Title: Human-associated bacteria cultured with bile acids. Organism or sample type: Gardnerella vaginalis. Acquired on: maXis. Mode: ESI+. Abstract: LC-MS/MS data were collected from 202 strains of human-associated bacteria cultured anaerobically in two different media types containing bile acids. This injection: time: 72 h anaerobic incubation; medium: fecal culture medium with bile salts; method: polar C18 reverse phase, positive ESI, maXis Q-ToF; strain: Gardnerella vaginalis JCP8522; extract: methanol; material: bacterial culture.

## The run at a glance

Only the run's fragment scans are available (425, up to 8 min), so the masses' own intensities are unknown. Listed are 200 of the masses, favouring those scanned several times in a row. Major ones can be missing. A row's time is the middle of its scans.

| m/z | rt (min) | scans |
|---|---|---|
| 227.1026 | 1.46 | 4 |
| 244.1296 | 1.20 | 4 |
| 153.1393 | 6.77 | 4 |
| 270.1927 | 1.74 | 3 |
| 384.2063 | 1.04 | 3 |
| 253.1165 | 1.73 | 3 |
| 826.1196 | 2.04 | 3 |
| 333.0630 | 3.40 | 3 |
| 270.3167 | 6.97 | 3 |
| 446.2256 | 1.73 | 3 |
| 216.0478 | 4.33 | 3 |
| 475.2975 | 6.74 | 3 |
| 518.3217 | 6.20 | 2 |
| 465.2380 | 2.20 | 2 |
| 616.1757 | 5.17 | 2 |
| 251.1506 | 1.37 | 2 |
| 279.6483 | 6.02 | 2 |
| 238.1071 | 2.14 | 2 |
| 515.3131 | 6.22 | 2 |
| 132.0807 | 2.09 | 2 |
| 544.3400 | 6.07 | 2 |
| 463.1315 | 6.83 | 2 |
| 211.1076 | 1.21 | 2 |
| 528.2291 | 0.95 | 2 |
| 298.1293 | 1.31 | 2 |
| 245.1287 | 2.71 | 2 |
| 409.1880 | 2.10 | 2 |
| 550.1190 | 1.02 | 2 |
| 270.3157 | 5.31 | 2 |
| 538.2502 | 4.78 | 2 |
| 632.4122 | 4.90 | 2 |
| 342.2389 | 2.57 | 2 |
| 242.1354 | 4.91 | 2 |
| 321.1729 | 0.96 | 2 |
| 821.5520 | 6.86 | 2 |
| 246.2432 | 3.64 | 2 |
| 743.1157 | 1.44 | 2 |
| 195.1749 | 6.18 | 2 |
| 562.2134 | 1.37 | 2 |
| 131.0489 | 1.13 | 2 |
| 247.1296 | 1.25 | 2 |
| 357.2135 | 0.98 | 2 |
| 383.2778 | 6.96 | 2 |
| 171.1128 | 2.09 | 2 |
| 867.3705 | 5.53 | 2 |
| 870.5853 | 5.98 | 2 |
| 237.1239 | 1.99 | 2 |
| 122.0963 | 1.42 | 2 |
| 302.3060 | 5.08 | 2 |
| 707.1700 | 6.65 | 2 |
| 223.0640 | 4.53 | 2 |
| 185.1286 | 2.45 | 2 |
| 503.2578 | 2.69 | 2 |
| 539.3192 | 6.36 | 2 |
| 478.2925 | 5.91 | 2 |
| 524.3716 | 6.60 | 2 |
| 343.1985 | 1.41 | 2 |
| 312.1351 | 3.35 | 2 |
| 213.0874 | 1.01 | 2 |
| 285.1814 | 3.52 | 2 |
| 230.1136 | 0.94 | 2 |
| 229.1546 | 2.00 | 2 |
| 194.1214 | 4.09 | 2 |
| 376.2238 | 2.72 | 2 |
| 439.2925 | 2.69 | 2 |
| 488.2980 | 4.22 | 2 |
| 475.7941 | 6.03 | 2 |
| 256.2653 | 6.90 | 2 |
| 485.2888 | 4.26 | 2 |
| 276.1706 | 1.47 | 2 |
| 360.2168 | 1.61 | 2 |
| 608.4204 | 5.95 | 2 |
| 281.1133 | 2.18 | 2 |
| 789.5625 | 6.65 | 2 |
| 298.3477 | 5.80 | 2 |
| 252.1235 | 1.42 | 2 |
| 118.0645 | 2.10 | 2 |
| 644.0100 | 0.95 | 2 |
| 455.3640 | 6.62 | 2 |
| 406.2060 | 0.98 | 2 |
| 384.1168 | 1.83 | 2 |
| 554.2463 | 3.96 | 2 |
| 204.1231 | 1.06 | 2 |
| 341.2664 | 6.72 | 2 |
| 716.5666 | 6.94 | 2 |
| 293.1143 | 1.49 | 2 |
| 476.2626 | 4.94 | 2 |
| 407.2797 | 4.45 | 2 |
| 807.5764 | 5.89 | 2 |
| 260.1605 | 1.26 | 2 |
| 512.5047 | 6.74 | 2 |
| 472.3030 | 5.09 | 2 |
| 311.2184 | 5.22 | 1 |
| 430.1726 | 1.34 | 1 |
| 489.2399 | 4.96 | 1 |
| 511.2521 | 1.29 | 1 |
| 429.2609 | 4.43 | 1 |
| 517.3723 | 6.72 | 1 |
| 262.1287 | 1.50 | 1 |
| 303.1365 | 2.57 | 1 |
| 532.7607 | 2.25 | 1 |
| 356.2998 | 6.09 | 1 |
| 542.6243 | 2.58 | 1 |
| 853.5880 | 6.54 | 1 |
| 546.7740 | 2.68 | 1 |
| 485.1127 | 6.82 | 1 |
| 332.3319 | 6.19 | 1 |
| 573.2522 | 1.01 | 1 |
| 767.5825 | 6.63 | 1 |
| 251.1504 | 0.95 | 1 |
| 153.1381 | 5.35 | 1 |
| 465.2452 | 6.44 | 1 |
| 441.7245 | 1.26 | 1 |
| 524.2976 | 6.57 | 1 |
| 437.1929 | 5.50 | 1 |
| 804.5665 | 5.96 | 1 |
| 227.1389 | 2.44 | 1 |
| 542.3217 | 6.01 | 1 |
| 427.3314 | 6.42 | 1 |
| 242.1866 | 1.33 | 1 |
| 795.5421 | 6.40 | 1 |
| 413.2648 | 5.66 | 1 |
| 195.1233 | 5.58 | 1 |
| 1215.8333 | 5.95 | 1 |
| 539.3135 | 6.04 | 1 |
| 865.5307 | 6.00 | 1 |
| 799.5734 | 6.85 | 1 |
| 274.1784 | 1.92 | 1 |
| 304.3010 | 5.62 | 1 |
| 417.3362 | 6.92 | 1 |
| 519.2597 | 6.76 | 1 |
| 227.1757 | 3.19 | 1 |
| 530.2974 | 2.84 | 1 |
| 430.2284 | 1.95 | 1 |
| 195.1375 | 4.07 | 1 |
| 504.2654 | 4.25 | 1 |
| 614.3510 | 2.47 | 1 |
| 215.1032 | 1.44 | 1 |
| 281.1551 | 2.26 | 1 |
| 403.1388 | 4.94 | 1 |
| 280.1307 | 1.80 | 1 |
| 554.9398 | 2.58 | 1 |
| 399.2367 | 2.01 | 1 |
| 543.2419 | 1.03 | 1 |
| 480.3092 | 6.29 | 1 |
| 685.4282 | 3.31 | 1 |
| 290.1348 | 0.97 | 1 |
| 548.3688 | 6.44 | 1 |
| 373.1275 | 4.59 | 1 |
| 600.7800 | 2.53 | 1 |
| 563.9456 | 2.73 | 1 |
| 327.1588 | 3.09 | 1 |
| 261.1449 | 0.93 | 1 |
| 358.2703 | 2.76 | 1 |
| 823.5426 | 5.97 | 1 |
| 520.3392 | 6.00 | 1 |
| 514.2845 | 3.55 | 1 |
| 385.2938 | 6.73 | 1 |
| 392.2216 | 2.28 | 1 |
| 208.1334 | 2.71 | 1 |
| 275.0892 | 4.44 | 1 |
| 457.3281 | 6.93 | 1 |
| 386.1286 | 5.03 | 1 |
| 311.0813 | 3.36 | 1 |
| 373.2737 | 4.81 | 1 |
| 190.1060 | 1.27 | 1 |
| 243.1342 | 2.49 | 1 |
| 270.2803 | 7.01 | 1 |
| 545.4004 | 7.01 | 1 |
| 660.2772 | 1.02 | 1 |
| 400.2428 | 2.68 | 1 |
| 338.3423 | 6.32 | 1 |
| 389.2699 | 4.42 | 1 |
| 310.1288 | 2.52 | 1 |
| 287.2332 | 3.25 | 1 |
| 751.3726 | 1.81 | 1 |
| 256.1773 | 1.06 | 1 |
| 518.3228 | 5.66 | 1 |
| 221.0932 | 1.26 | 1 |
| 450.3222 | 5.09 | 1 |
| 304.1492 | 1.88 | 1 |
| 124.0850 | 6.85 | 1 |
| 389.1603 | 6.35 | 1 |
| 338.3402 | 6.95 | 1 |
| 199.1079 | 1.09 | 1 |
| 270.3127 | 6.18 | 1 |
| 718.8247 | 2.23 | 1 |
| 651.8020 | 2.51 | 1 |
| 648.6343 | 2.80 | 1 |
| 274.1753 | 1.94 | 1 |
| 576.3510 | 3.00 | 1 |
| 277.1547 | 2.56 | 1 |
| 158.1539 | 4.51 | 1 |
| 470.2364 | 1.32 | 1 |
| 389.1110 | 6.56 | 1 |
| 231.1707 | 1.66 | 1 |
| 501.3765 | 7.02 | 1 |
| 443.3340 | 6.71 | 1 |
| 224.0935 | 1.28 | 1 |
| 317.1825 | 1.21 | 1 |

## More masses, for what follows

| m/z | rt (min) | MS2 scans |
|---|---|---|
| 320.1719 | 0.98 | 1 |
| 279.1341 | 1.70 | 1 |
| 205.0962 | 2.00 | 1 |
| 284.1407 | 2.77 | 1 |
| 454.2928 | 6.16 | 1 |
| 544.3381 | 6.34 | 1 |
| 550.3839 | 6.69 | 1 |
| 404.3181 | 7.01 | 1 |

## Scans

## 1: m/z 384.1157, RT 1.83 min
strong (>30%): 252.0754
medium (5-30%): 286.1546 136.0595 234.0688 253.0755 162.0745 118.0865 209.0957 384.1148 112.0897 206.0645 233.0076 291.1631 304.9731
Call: Tentatively S-N6-succinyladenosine, O=C(O)CC(Nc1ncnc2c1ncn2C1OC(CO)C(O)C1O)C(=O)O (C14H17N5O8, [M+H]+). Confidence 0.52. Class: Purine nucleosides.
Ranked candidates for C14H17N5O8 [M+H]+: S-N6-succinyladenosine, O=C(O)CC(Nc1ncnc2c1ncn2C1OC(CO)C(O)C1O)C(=O)O, p=52%; something else, p=48%
Fragment ions: 384.1148 C14H18N5O8+ (precursor); 252.0754 C11H12N2O5+•; 209.0957 C13H11N3+•; 136.0595 C4H10NO4+; 118.0865 C5H12NO2+

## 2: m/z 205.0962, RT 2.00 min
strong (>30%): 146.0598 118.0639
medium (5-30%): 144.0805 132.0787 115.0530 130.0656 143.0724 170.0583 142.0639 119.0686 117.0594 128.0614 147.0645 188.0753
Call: Likely Tryptophan, NC(Cc1c[nH]c2ccccc12)C(=O)O (C11H12N2O2, [M+H]+). A better scan would help confirm this. Confidence 0.76.
Ranked candidates for C11H12N2O2 [M+H]+: Tryptophan, NC(Cc1c[nH]c2ccccc12)C(=O)O, p=76%; something else, p=24%
Fragment ions: 146.0598 C9H8NO+ (loss of C2H5NO); 144.0805 C10H10N+ (loss of CH3NO2); 143.0724 C10H9N+•; 130.0656 C9H8N+ indolylmethyl (quinolinium); 128.0614 C10H8+•

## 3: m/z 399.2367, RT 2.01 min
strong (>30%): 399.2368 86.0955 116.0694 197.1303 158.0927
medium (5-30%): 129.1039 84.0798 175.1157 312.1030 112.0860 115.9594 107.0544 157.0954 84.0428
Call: Likely Pyroglutamylisoleucylarginine, CCC(C)C(NC(=O)C1CCC(=O)N1)C(=O)NC(CCCN=C(N)N)C(=O)O or a close isomer (C17H30N6O5, [M+H]+). A better scan would help confirm this. Confidence 0.72.
Ranked candidates for C17H30N6O5 [M+H]+: CC(C)CC(NC(=O)C1CCC(=O)N1)C(=O)NC(CCCN=C(N)N)C(=O)O, p=7%; Pyroglutamylisoleucylarginine, CCC(C)C(NC(=O)C1CCC(=O)N1)C(=O)NC(CCCN=C(N)N)C(=O)O, p=7%; something else, p=86%
Fragment ions: 399.2368 C17H31N6O5+ (precursor); 158.0927 C6H12N3O2+; 112.0860 C5H10N3+; 86.0955 C5H12N+; 84.0798 C5H10N+

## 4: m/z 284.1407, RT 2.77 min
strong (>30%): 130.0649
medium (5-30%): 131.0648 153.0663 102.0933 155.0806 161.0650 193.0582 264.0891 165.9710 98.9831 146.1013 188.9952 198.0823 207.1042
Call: [M+H]+ of C16H17N3O2; a weak lead is cyclo(L-Trp-L-Pro), O=C1NC(Cc2c[nH]c3ccccc23)C(=O)N2CCCC12 or something close to it. Confidence 0.58.
Ranked candidates for C16H17N3O2 [M+H]+: cyclo(L-Trp-L-Pro), O=C1NC(Cc2c[nH]c3ccccc23)C(=O)N2CCCC12, p=38%; something else, p=62%
Fragment ions: 155.0806 C7H11N2O2+; 153.0663 C7H9N2O2+; 130.0649 C9H8N+

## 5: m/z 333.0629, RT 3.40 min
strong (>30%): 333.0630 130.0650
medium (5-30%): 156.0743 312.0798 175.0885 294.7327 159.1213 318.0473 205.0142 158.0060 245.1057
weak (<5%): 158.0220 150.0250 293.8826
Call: Likely Sulfadimethoxine, COc1cc(NS(=O)(=O)c2ccc(N)cc2)nc(OC)n1 or a close isomer (C12H14N4O4S, [M+Na]+). Confidence 0.83. Class: Benzene and substituted derivatives. Another ion of the same compound would help confirm this.
Fragment ions: 333.0630 C12H14N4NaO4S+ (precursor); 205.0142 C6H6N4NaOS+; 150.0250 C7H6N2S+•; 130.0650 C9H8N+

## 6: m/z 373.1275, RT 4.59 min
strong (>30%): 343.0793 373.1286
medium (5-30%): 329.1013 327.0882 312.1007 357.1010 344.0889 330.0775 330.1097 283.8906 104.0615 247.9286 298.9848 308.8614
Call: [M+H]+ of C20H20O7; a weak lead is Sinensetin, COc1ccc(-c2cc(=O)c3c(OC)c(OC)c(OC)cc3o2)cc1OC or something close to it. Confidence 0.58.
Ranked candidates for C20H20O7 [M+H]+: Sinensetin, COc1ccc(-c2cc(=O)c3c(OC)c(OC)c(OC)cc3o2)cc1OC, p=11%; Quercetin Pentamethyl Ether, COc1cc(OC)c2c(=O)c(OC)c(-c3ccc(OC)c(OC)c3)oc2c1, p=4%; 5,6,2',3',4'-Pentamethoxyflavone, COc1ccc(-c2cc(=O)c3c(OC)c(OC)ccc3o2)c(OC)c1OC, p=3%; something else, p=82%
Fragment ions: 373.1286 C20H21O7+ (precursor); 344.0889 C18H16O7+•; 343.0793 C18H15O7+ (loss of C2H6); 330.1097 C18H18O6+•; 329.1013 C18H17O6+ (loss of C2H4O); 327.0882 C18H15O6+ (loss of C2H6O); 312.1007 C18H16O5+•; 104.0615 C8H8+•

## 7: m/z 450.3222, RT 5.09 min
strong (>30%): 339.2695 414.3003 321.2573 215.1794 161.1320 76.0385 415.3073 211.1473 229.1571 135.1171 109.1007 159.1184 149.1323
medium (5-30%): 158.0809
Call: Likely Glycoursodeoxycholic acid, CC(CCC(=O)NCC(=O)O)C1CCC2C3C(O)CC4CC(O)CCC4(C)C3CCC12C (C26H43NO5, [M+H]+). Confidence 0.80. Class: Steroids and steroid derivatives.
Ranked candidates for C26H43NO5 [M+H]+: Glycoursodeoxycholic acid, CC(CCC(=O)NCC(=O)O)C1CCC2C3C(O)CC4CC(O)CCC4(C)C3CCC12C, p=80%; glycodeoxycholic acid, CC(CCC(=O)NCC(=O)O)C1CCC2C3CCC4CC(O)CCC4(C)C3CC(O)C12C, p=3%; something else, p=17%
Fragment ions: 415.3073 C26H41NO3+•; 414.3003 C26H40NO3+ (loss of 2 H2O); 339.2695 C24H35O+; 321.2573 C24H33+; 215.1794 C16H23+; 211.1473 C16H19+; 161.1320 C12H17+; 158.0809 C7H12NO3+ from *C(C)CCC(=O)NCC(=O)O; 149.1323 C11H17+; 135.1171 C10H15+; 109.1007 C8H13+; 76.0385 C2H6NO2+

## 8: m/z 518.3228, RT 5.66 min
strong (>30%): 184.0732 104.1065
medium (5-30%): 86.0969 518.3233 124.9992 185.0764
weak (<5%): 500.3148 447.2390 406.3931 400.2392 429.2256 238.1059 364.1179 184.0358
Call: Lipid: LPC 18:3 (C26H48NO7P, [M+H]+).
Fragment ions: 518.3233 C26H49NO7P+ (precursor); 500.3148 C26H47NO6P+ (loss of H2O); 184.0732 C5H15NO4P+; 124.9992 C2H6O4P+; 104.1065 C5H14NO+; 86.0969 C5H12N+

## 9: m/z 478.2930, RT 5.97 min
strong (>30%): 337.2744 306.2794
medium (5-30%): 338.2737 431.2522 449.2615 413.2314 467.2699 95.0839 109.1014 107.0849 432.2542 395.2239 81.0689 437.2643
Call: LPE 18:2, C23H44NO7P, [M+H]+; lysophosphatidylethanolamine by its class-specific fragments.
Fragment ions: 437.2643 C21H42O7P+ (loss of C2H3N); 413.2314 C21H36NO5P+•; 395.2239 C21H34NO4P+•; 337.2744 C21H37O3+; 306.2794 C20H36NO+; 109.1014 C8H13+; 107.0849 C8H11+; 81.0689 C6H9+

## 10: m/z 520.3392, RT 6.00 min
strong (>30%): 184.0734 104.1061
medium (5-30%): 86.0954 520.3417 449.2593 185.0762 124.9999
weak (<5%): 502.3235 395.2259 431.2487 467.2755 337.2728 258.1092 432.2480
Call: Level 3: LPC 18:2 | C26H50NO7P | [M+H]+.
Fragment ions: 520.3417 C26H51NO7P+ (precursor); 184.0734 C5H15NO4P+; 124.9999 C2H6O4P+; 104.1061 C5H14NO+; 86.0954 C5H12N+

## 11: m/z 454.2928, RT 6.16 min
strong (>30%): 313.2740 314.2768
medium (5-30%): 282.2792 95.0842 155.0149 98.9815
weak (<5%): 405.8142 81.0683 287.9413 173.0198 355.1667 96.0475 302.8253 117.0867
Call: Level 3: LPE 16:0 | C21H44NO7P | [M+H]+.
Fragment ions: 313.2740 C19H37O3+; 282.2792 C18H36NO+

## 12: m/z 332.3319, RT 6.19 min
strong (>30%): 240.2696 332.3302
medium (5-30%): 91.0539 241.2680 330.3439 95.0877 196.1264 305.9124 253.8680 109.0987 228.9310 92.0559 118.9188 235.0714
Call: [M]+ of C23H42N; a weak lead is Benzyl-dimethyl-tetradecylammonium, CCCCCCCCCCCCCC[N+](C)(C)Cc1ccccc1 or something close to it. Confidence 0.52. Class: Benzene and substituted derivatives. A better scan would help confirm this.
Fragment ions: 332.3302 C23H42N+ (precursor); 240.2696 C16H34N+ (loss of C7H8); 91.0539 C7H7+

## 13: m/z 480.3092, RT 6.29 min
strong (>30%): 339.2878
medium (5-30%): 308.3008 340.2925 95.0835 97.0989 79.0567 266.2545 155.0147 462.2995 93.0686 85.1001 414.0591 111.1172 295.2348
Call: Lipid: LPE 18:1 (C23H46NO7P, [M+H]+).
Fragment ions: 462.2995 C23H45NO6P+ (loss of H2O); 339.2878 C21H39O3+; 111.1172 C8H15+

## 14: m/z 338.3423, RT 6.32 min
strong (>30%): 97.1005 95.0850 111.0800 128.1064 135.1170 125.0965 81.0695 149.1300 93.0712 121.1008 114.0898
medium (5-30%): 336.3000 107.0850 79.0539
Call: A weak lead: FA 22:1 amide, C22H43NO, [M+H]+. Confidence 0.50.
Fragment ions: 135.1170 C10H15+; 128.1064 C7H14NO+; 125.0965 C8H13O+; 121.1008 C9H13+; 111.0800 C7H11O+; 107.0850 C8H11+; 97.1005 C7H13+; 95.0850 C7H11+; 81.0695 C6H9+; 79.0539 C6H7+

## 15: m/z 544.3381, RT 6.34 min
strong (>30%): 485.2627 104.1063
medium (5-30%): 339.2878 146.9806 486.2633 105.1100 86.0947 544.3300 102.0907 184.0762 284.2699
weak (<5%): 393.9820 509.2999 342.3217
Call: C26H52NO7P, [M+Na]+: LPC 18:1 or an isomer (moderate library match).
Fragment ions: 485.2627 C23H43NaO7P+ (loss of C3H9N); 104.1063 C5H14NO+

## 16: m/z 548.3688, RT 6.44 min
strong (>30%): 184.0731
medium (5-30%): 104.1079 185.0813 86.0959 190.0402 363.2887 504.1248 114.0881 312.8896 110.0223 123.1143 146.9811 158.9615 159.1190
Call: Likely the lipid LPC 20:2 or its isomer PC O-20:2 (C28H54NO7P, [M+H]+). Confidence 0.76.
Fragment ions: 363.2887 C23H39O3+; 185.0813 C9H13O4+; 184.0731 C5H15NO4P+; 104.1079 C5H14NO+; 86.0959 C5H12N+

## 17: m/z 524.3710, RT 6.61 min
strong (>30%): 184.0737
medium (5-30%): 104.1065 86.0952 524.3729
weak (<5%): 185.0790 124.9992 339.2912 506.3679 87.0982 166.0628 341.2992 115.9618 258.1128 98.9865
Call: LPC 18:0, C26H54NO7P, [M+H]+; lysophosphatidylcholine by its class-specific fragments.
Fragment ions: 524.3729 C26H55NO7P+ (precursor); 339.2912 C21H39O3+; 184.0737 C5H15NO4P+; 124.9992 C2H6O4P+; 104.1065 C5H14NO+

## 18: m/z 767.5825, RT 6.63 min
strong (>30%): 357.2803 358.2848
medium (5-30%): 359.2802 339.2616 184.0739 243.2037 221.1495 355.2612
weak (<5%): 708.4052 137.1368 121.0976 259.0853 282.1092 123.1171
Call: Likely CC(CCC(=O)OC1CCC2(C)C(C1)CC(O)C1C2CCC2(C)C(C(C)CCC(=O)O)CCC12)C1CCC2C3CC(O)C4CC(O)CCC4(C)C3CCC12C or a close isomer (C48H78O7, [M+H]+). Confidence 0.76. Class: Steroids and steroid derivatives.
Fragment ions: 359.2802 C20H39O5+; 357.2803 C24H37O2+; 355.2612 C24H35O2+

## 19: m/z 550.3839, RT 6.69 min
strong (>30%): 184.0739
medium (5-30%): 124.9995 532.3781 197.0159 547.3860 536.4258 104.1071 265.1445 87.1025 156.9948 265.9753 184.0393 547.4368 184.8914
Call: LPC 20:1, C28H56NO7P, [M+H]+; lysophosphatidylcholine by its class-specific fragments.
Fragment ions: 532.3781 C28H55NO6P+ (loss of H2O); 265.1445 C15H21O4+; 184.0739 C5H15NO4P+; 124.9995 C2H6O4P+; 104.1071 C5H14NO+

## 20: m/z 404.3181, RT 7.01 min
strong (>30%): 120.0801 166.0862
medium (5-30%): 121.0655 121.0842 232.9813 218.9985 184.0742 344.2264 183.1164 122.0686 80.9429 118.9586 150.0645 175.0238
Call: [M+H]+ of C25H41NO3; a weak lead is Phe-C16:0, CCCCCCCCCCCCCCCC(=O)NC(Cc1ccccc1)C(=O)O or something close to it. Confidence 0.56.
Ranked candidates for C25H41NO3 [M+H]+: Phe-C16:0, CCCCCCCCCCCCCCCC(=O)NC(Cc1ccccc1)C(=O)O, p=47%; PABA-C18:0, CCCCCCCCCCCCCCCCCC(=O)Nc1ccc(C(=O)O)cc1, p=4%; something else, p=49%
Fragment ions: 183.1164 C14H15+; 166.0862 C9H12NO2+; 121.0655 C8H9O+; 120.0801 C8H10N+

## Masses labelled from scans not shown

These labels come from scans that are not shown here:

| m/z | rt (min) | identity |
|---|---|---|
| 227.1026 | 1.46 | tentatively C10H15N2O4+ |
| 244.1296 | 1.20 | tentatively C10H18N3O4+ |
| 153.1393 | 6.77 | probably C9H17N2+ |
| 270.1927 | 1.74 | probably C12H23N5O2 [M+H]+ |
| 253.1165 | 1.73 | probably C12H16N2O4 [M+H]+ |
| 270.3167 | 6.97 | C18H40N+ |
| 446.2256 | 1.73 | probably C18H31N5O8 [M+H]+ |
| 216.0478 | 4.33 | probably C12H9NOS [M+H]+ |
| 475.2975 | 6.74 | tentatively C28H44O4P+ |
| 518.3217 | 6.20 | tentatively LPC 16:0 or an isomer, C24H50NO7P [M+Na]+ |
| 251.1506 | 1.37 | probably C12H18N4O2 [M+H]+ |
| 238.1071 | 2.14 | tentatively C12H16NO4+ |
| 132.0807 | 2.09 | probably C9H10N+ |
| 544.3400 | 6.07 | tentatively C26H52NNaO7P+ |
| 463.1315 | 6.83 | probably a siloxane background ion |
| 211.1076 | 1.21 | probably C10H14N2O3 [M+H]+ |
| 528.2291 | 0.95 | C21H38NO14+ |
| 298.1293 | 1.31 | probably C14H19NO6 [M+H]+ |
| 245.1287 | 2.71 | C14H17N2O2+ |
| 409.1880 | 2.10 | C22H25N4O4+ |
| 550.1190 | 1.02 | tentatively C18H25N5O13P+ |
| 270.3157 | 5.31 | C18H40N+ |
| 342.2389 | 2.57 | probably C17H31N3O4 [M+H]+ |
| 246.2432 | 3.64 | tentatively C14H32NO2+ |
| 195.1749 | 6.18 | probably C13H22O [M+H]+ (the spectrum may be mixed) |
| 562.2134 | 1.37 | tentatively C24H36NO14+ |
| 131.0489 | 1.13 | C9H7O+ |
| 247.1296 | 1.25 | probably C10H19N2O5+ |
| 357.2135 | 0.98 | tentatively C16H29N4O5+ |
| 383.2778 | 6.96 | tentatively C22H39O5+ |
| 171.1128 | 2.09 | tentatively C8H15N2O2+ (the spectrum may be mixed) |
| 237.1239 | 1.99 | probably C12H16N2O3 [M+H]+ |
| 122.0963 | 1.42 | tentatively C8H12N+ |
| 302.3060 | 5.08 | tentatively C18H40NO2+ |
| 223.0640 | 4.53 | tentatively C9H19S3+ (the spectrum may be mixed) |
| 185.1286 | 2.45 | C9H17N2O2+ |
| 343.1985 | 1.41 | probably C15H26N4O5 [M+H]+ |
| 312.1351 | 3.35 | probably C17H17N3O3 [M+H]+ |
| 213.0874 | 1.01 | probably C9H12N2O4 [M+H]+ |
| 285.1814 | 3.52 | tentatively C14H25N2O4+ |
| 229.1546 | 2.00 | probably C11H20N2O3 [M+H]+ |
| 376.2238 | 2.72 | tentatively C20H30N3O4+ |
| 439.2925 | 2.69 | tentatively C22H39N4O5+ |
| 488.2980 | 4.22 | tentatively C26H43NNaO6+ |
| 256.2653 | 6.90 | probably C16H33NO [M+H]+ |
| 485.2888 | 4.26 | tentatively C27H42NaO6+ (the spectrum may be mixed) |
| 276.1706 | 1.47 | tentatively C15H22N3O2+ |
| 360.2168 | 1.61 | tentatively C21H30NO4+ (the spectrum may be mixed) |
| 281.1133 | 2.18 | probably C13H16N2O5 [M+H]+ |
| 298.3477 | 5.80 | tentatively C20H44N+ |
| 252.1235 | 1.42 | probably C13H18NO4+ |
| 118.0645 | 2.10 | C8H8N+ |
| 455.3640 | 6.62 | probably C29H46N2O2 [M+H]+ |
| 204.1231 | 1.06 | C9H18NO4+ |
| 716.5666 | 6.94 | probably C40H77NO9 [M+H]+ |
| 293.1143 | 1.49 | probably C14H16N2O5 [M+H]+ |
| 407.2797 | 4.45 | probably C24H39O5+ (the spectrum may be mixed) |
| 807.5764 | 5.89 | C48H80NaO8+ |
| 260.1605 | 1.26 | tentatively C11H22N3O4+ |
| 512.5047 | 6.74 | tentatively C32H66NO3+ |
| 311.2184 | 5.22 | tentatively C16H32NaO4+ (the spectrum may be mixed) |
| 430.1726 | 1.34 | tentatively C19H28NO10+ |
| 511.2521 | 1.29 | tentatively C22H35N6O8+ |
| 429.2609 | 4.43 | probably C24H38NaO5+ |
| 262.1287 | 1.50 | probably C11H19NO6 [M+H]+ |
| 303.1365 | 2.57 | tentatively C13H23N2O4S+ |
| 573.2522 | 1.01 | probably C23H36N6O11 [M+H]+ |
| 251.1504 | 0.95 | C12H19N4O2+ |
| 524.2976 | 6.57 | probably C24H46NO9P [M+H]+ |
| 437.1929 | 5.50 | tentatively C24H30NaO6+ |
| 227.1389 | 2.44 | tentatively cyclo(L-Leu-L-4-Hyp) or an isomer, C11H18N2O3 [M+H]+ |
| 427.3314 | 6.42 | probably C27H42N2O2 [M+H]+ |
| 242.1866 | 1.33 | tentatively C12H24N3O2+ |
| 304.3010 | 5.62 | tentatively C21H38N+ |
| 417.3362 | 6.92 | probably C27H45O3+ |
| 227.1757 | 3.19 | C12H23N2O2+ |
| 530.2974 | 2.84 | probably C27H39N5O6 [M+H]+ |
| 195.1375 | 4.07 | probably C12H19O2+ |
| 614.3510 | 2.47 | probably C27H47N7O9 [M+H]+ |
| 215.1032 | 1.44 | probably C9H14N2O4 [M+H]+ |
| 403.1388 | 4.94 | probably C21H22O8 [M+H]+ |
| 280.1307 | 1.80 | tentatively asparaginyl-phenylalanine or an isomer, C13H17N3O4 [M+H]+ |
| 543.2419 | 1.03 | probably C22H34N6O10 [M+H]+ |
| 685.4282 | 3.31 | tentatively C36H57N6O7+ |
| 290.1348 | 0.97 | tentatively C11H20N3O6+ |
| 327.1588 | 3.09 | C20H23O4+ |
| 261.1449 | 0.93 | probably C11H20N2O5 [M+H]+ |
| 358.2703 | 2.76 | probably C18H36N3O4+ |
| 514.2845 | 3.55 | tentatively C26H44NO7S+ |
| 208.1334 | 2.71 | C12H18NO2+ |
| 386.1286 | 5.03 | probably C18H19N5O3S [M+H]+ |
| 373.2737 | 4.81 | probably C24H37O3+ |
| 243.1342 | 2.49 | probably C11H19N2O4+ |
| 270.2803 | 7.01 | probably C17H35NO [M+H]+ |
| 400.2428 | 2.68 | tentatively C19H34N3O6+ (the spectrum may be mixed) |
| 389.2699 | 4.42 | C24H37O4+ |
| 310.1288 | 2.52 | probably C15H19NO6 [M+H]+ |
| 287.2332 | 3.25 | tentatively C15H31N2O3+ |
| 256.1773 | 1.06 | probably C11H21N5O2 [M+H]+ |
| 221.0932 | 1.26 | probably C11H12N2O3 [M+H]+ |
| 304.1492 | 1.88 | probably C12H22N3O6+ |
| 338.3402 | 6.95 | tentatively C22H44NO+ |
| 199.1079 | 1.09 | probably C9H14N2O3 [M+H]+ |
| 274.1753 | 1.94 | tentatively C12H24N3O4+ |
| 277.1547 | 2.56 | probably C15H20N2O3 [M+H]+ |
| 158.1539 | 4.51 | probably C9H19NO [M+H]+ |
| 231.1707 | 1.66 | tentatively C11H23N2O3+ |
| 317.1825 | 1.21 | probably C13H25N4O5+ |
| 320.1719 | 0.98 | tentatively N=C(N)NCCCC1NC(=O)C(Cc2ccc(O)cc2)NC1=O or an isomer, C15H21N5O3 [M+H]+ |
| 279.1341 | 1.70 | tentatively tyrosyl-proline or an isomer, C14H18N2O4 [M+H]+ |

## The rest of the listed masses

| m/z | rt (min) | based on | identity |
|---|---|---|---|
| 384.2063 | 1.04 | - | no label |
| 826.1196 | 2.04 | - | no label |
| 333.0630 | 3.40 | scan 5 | likely Sulfadimethoxine or an isomer, C12H14N4O4S [M+Na]+, often an added standard |
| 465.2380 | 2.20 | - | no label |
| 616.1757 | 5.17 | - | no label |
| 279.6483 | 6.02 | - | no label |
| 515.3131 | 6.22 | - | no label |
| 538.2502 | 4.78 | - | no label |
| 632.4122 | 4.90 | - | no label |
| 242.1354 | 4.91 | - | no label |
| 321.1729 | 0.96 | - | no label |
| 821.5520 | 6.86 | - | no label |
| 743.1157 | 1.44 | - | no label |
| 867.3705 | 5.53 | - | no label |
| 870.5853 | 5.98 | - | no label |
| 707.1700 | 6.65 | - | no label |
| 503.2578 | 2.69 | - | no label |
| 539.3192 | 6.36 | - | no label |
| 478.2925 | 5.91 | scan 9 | LPE 18:2, C23H44NO7P [M+H]+ |
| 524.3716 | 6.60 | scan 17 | LPC 18:0, C26H54NO7P [M+H]+ |
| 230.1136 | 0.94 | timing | probably [M+NH4]+ of the molecule that gives 213.0874 (C9H12N2O4) |
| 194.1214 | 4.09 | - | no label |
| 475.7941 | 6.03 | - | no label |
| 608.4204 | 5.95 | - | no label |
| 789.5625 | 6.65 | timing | probably [M+Na]+ of the molecule that gives 767.5825 (C48H78O7) |
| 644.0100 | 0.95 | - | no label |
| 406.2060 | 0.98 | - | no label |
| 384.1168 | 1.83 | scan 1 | tentatively S-N6-succinyladenosine, C14H17N5O8 [M+H]+ |
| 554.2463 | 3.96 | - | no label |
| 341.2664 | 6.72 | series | likely a PEG-type polymer or detergent, one of a series with steps of C2H4O |
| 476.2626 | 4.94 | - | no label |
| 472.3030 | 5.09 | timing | probably [M+Na]+ of the molecule that gives 450.3222 (likely Glycoursodeoxycholic acid) |
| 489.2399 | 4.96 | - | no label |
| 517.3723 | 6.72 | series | likely a PEG-type polymer or detergent, one of a series with steps of C2H4O |
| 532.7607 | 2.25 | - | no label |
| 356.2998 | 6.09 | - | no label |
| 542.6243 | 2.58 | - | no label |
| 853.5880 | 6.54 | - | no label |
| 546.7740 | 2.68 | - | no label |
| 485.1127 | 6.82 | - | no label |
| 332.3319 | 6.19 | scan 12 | tentatively Benzyl-dimethyl-tetradecylammonium or an isomer, C23H42N [M]+, usually a lab contaminant |
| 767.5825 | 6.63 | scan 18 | likely CC(CCC(=O)OC1CCC2(C)C(C1)CC(O)C1C2CCC2(C)C(C(C)CCC(=O)O)CCC12)C1CCC2C3CC(O)C4CC(O)CCC4(C)C3CCC12C or an isomer, C48H78O7 [M+H]+ |
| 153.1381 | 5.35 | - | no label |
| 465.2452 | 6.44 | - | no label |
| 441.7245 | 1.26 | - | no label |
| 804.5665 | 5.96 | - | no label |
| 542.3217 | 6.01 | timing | probably [M+Na]+ of the molecule that gives 520.3392 (LPC 18:2) |
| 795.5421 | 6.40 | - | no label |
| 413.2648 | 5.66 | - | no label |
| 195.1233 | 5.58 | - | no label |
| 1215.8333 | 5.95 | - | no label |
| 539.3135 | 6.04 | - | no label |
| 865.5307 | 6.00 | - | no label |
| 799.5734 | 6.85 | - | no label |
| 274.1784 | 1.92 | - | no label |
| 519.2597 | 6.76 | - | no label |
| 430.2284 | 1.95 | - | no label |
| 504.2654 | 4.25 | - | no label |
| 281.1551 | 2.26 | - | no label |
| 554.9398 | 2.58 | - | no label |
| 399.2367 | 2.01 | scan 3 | likely Pyroglutamylisoleucylarginine or an isomer, C17H30N6O5 [M+H]+ |
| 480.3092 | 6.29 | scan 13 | LPE 18:1, C23H46NO7P [M+H]+ |
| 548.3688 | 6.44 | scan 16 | likely LPC 20:2 or its isomer PC O-20:2, C28H54NO7P [M+H]+ |
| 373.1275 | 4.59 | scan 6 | tentatively Sinensetin or an isomer, C20H20O7 [M+H]+ |
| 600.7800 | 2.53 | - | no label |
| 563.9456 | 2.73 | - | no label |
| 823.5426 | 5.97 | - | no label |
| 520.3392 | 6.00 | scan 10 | LPC 18:2, C26H50NO7P [M+H]+ |
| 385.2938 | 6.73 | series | likely a PEG-type polymer or detergent, one of a series with steps of C2H4O |
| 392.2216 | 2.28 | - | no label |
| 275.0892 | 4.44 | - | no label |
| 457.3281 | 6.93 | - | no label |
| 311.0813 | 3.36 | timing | probably [M+H]+ of the molecule that gives 333.0630 (likely Sulfadimethoxine or an isomer), often an added standard |
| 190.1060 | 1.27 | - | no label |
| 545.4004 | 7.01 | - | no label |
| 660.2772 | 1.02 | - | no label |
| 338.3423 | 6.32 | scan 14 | tentatively FA 22:1 amide, C22H43NO [M+H]+, usually a lab contaminant |
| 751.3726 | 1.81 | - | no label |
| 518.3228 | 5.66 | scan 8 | LPC 18:3, C26H48NO7P [M+H]+ |
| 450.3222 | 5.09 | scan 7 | likely Glycoursodeoxycholic acid, C26H43NO5 [M+H]+ |
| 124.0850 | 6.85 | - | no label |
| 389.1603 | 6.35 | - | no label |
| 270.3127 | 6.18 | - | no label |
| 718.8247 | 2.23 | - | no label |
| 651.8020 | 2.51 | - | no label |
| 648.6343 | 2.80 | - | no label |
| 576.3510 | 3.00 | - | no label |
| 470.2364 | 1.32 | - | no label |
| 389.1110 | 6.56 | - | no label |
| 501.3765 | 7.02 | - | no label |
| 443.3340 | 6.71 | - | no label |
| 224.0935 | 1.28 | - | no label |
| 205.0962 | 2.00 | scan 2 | likely Tryptophan, C11H12N2O2 [M+H]+ |
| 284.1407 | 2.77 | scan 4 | tentatively cyclo(L-Trp-L-Pro) or an isomer, C16H17N3O2 [M+H]+ |
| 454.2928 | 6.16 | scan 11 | LPE 16:0, C21H44NO7P [M+H]+ |
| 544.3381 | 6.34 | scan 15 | tentatively LPC 18:1 or an isomer, C26H52NO7P [M+Na]+ |
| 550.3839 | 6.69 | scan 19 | LPC 20:1, C28H56NO7P [M+H]+ |
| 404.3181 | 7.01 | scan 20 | tentatively Phe-C16:0 or an isomer, C25H41NO3 [M+H]+ |

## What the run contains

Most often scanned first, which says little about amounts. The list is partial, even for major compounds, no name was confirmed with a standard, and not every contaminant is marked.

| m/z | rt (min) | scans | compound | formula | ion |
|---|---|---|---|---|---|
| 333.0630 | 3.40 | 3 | likely Sulfadimethoxine or an isomer, often an added standard | C12H14N4O4S | [M+Na]+ |
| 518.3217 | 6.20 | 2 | tentatively LPC 16:0 or an isomer | C24H50NO7P | [M+Na]+ |
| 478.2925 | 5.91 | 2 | LPE 18:2 | C23H44NO7P | [M+H]+ |
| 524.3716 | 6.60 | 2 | LPC 18:0 | C26H54NO7P | [M+H]+ |
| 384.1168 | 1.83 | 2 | tentatively S-N6-succinyladenosine | C14H17N5O8 | [M+H]+ |
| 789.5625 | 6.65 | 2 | likely CC(CCC(=O)OC1CCC2(C)C(C1)CC(O)C1C2CCC2(C)C(C(C)CCC(=O)O)CCC12)C1CCC2C3CC(O)C4CC(O)CCC4(C)C3CCC12C or an isomer | C48H78O7 | probably [M+Na]+ |
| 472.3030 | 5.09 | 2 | likely Glycoursodeoxycholic acid | C26H43NO5 | probably [M+Na]+ |
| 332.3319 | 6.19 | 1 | tentatively Benzyl-dimethyl-tetradecylammonium or an isomer, usually a lab contaminant | C23H42N | [M]+ |
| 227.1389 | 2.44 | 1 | tentatively cyclo(L-Leu-L-4-Hyp) or an isomer | C11H18N2O3 | [M+H]+ |
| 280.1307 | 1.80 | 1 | tentatively asparaginyl-phenylalanine or an isomer | C13H17N3O4 | [M+H]+ |
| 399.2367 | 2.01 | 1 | likely Pyroglutamylisoleucylarginine or an isomer | C17H30N6O5 | [M+H]+ |
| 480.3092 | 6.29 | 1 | LPE 18:1 | C23H46NO7P | [M+H]+ |
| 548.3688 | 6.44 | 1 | likely LPC 20:2 or its isomer PC O-20:2 | C28H54NO7P | [M+H]+ |
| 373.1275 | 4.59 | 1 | tentatively Sinensetin or an isomer | C20H20O7 | [M+H]+ |
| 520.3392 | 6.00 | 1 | LPC 18:2 | C26H50NO7P | [M+H]+ |
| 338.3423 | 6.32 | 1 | tentatively FA 22:1 amide, usually a lab contaminant | C22H43NO | [M+H]+ |
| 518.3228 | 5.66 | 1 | LPC 18:3 | C26H48NO7P | [M+H]+ |
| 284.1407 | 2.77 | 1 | tentatively cyclo(L-Trp-L-Pro) or an isomer | C16H17N3O2 | [M+H]+ |
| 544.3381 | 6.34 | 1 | tentatively LPC 18:1 or an isomer | C26H52NO7P | [M+Na]+ |
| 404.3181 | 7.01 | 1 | tentatively Phe-C16:0 or an isomer | C25H41NO3 | [M+H]+ |
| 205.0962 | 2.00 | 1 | likely Tryptophan | C11H12N2O2 | [M+H]+ |
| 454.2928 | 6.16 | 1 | LPE 16:0 | C21H44NO7P | [M+H]+ |
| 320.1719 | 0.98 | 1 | tentatively N=C(N)NCCCC1NC(=O)C(Cc2ccc(O)cc2)NC1=O or an isomer | C15H21N5O3 | [M+H]+ |
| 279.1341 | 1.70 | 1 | tentatively tyrosyl-proline or an isomer | C14H18N2O4 | [M+H]+ |
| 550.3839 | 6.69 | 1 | LPC 20:1 | C28H56NO7P | [M+H]+ |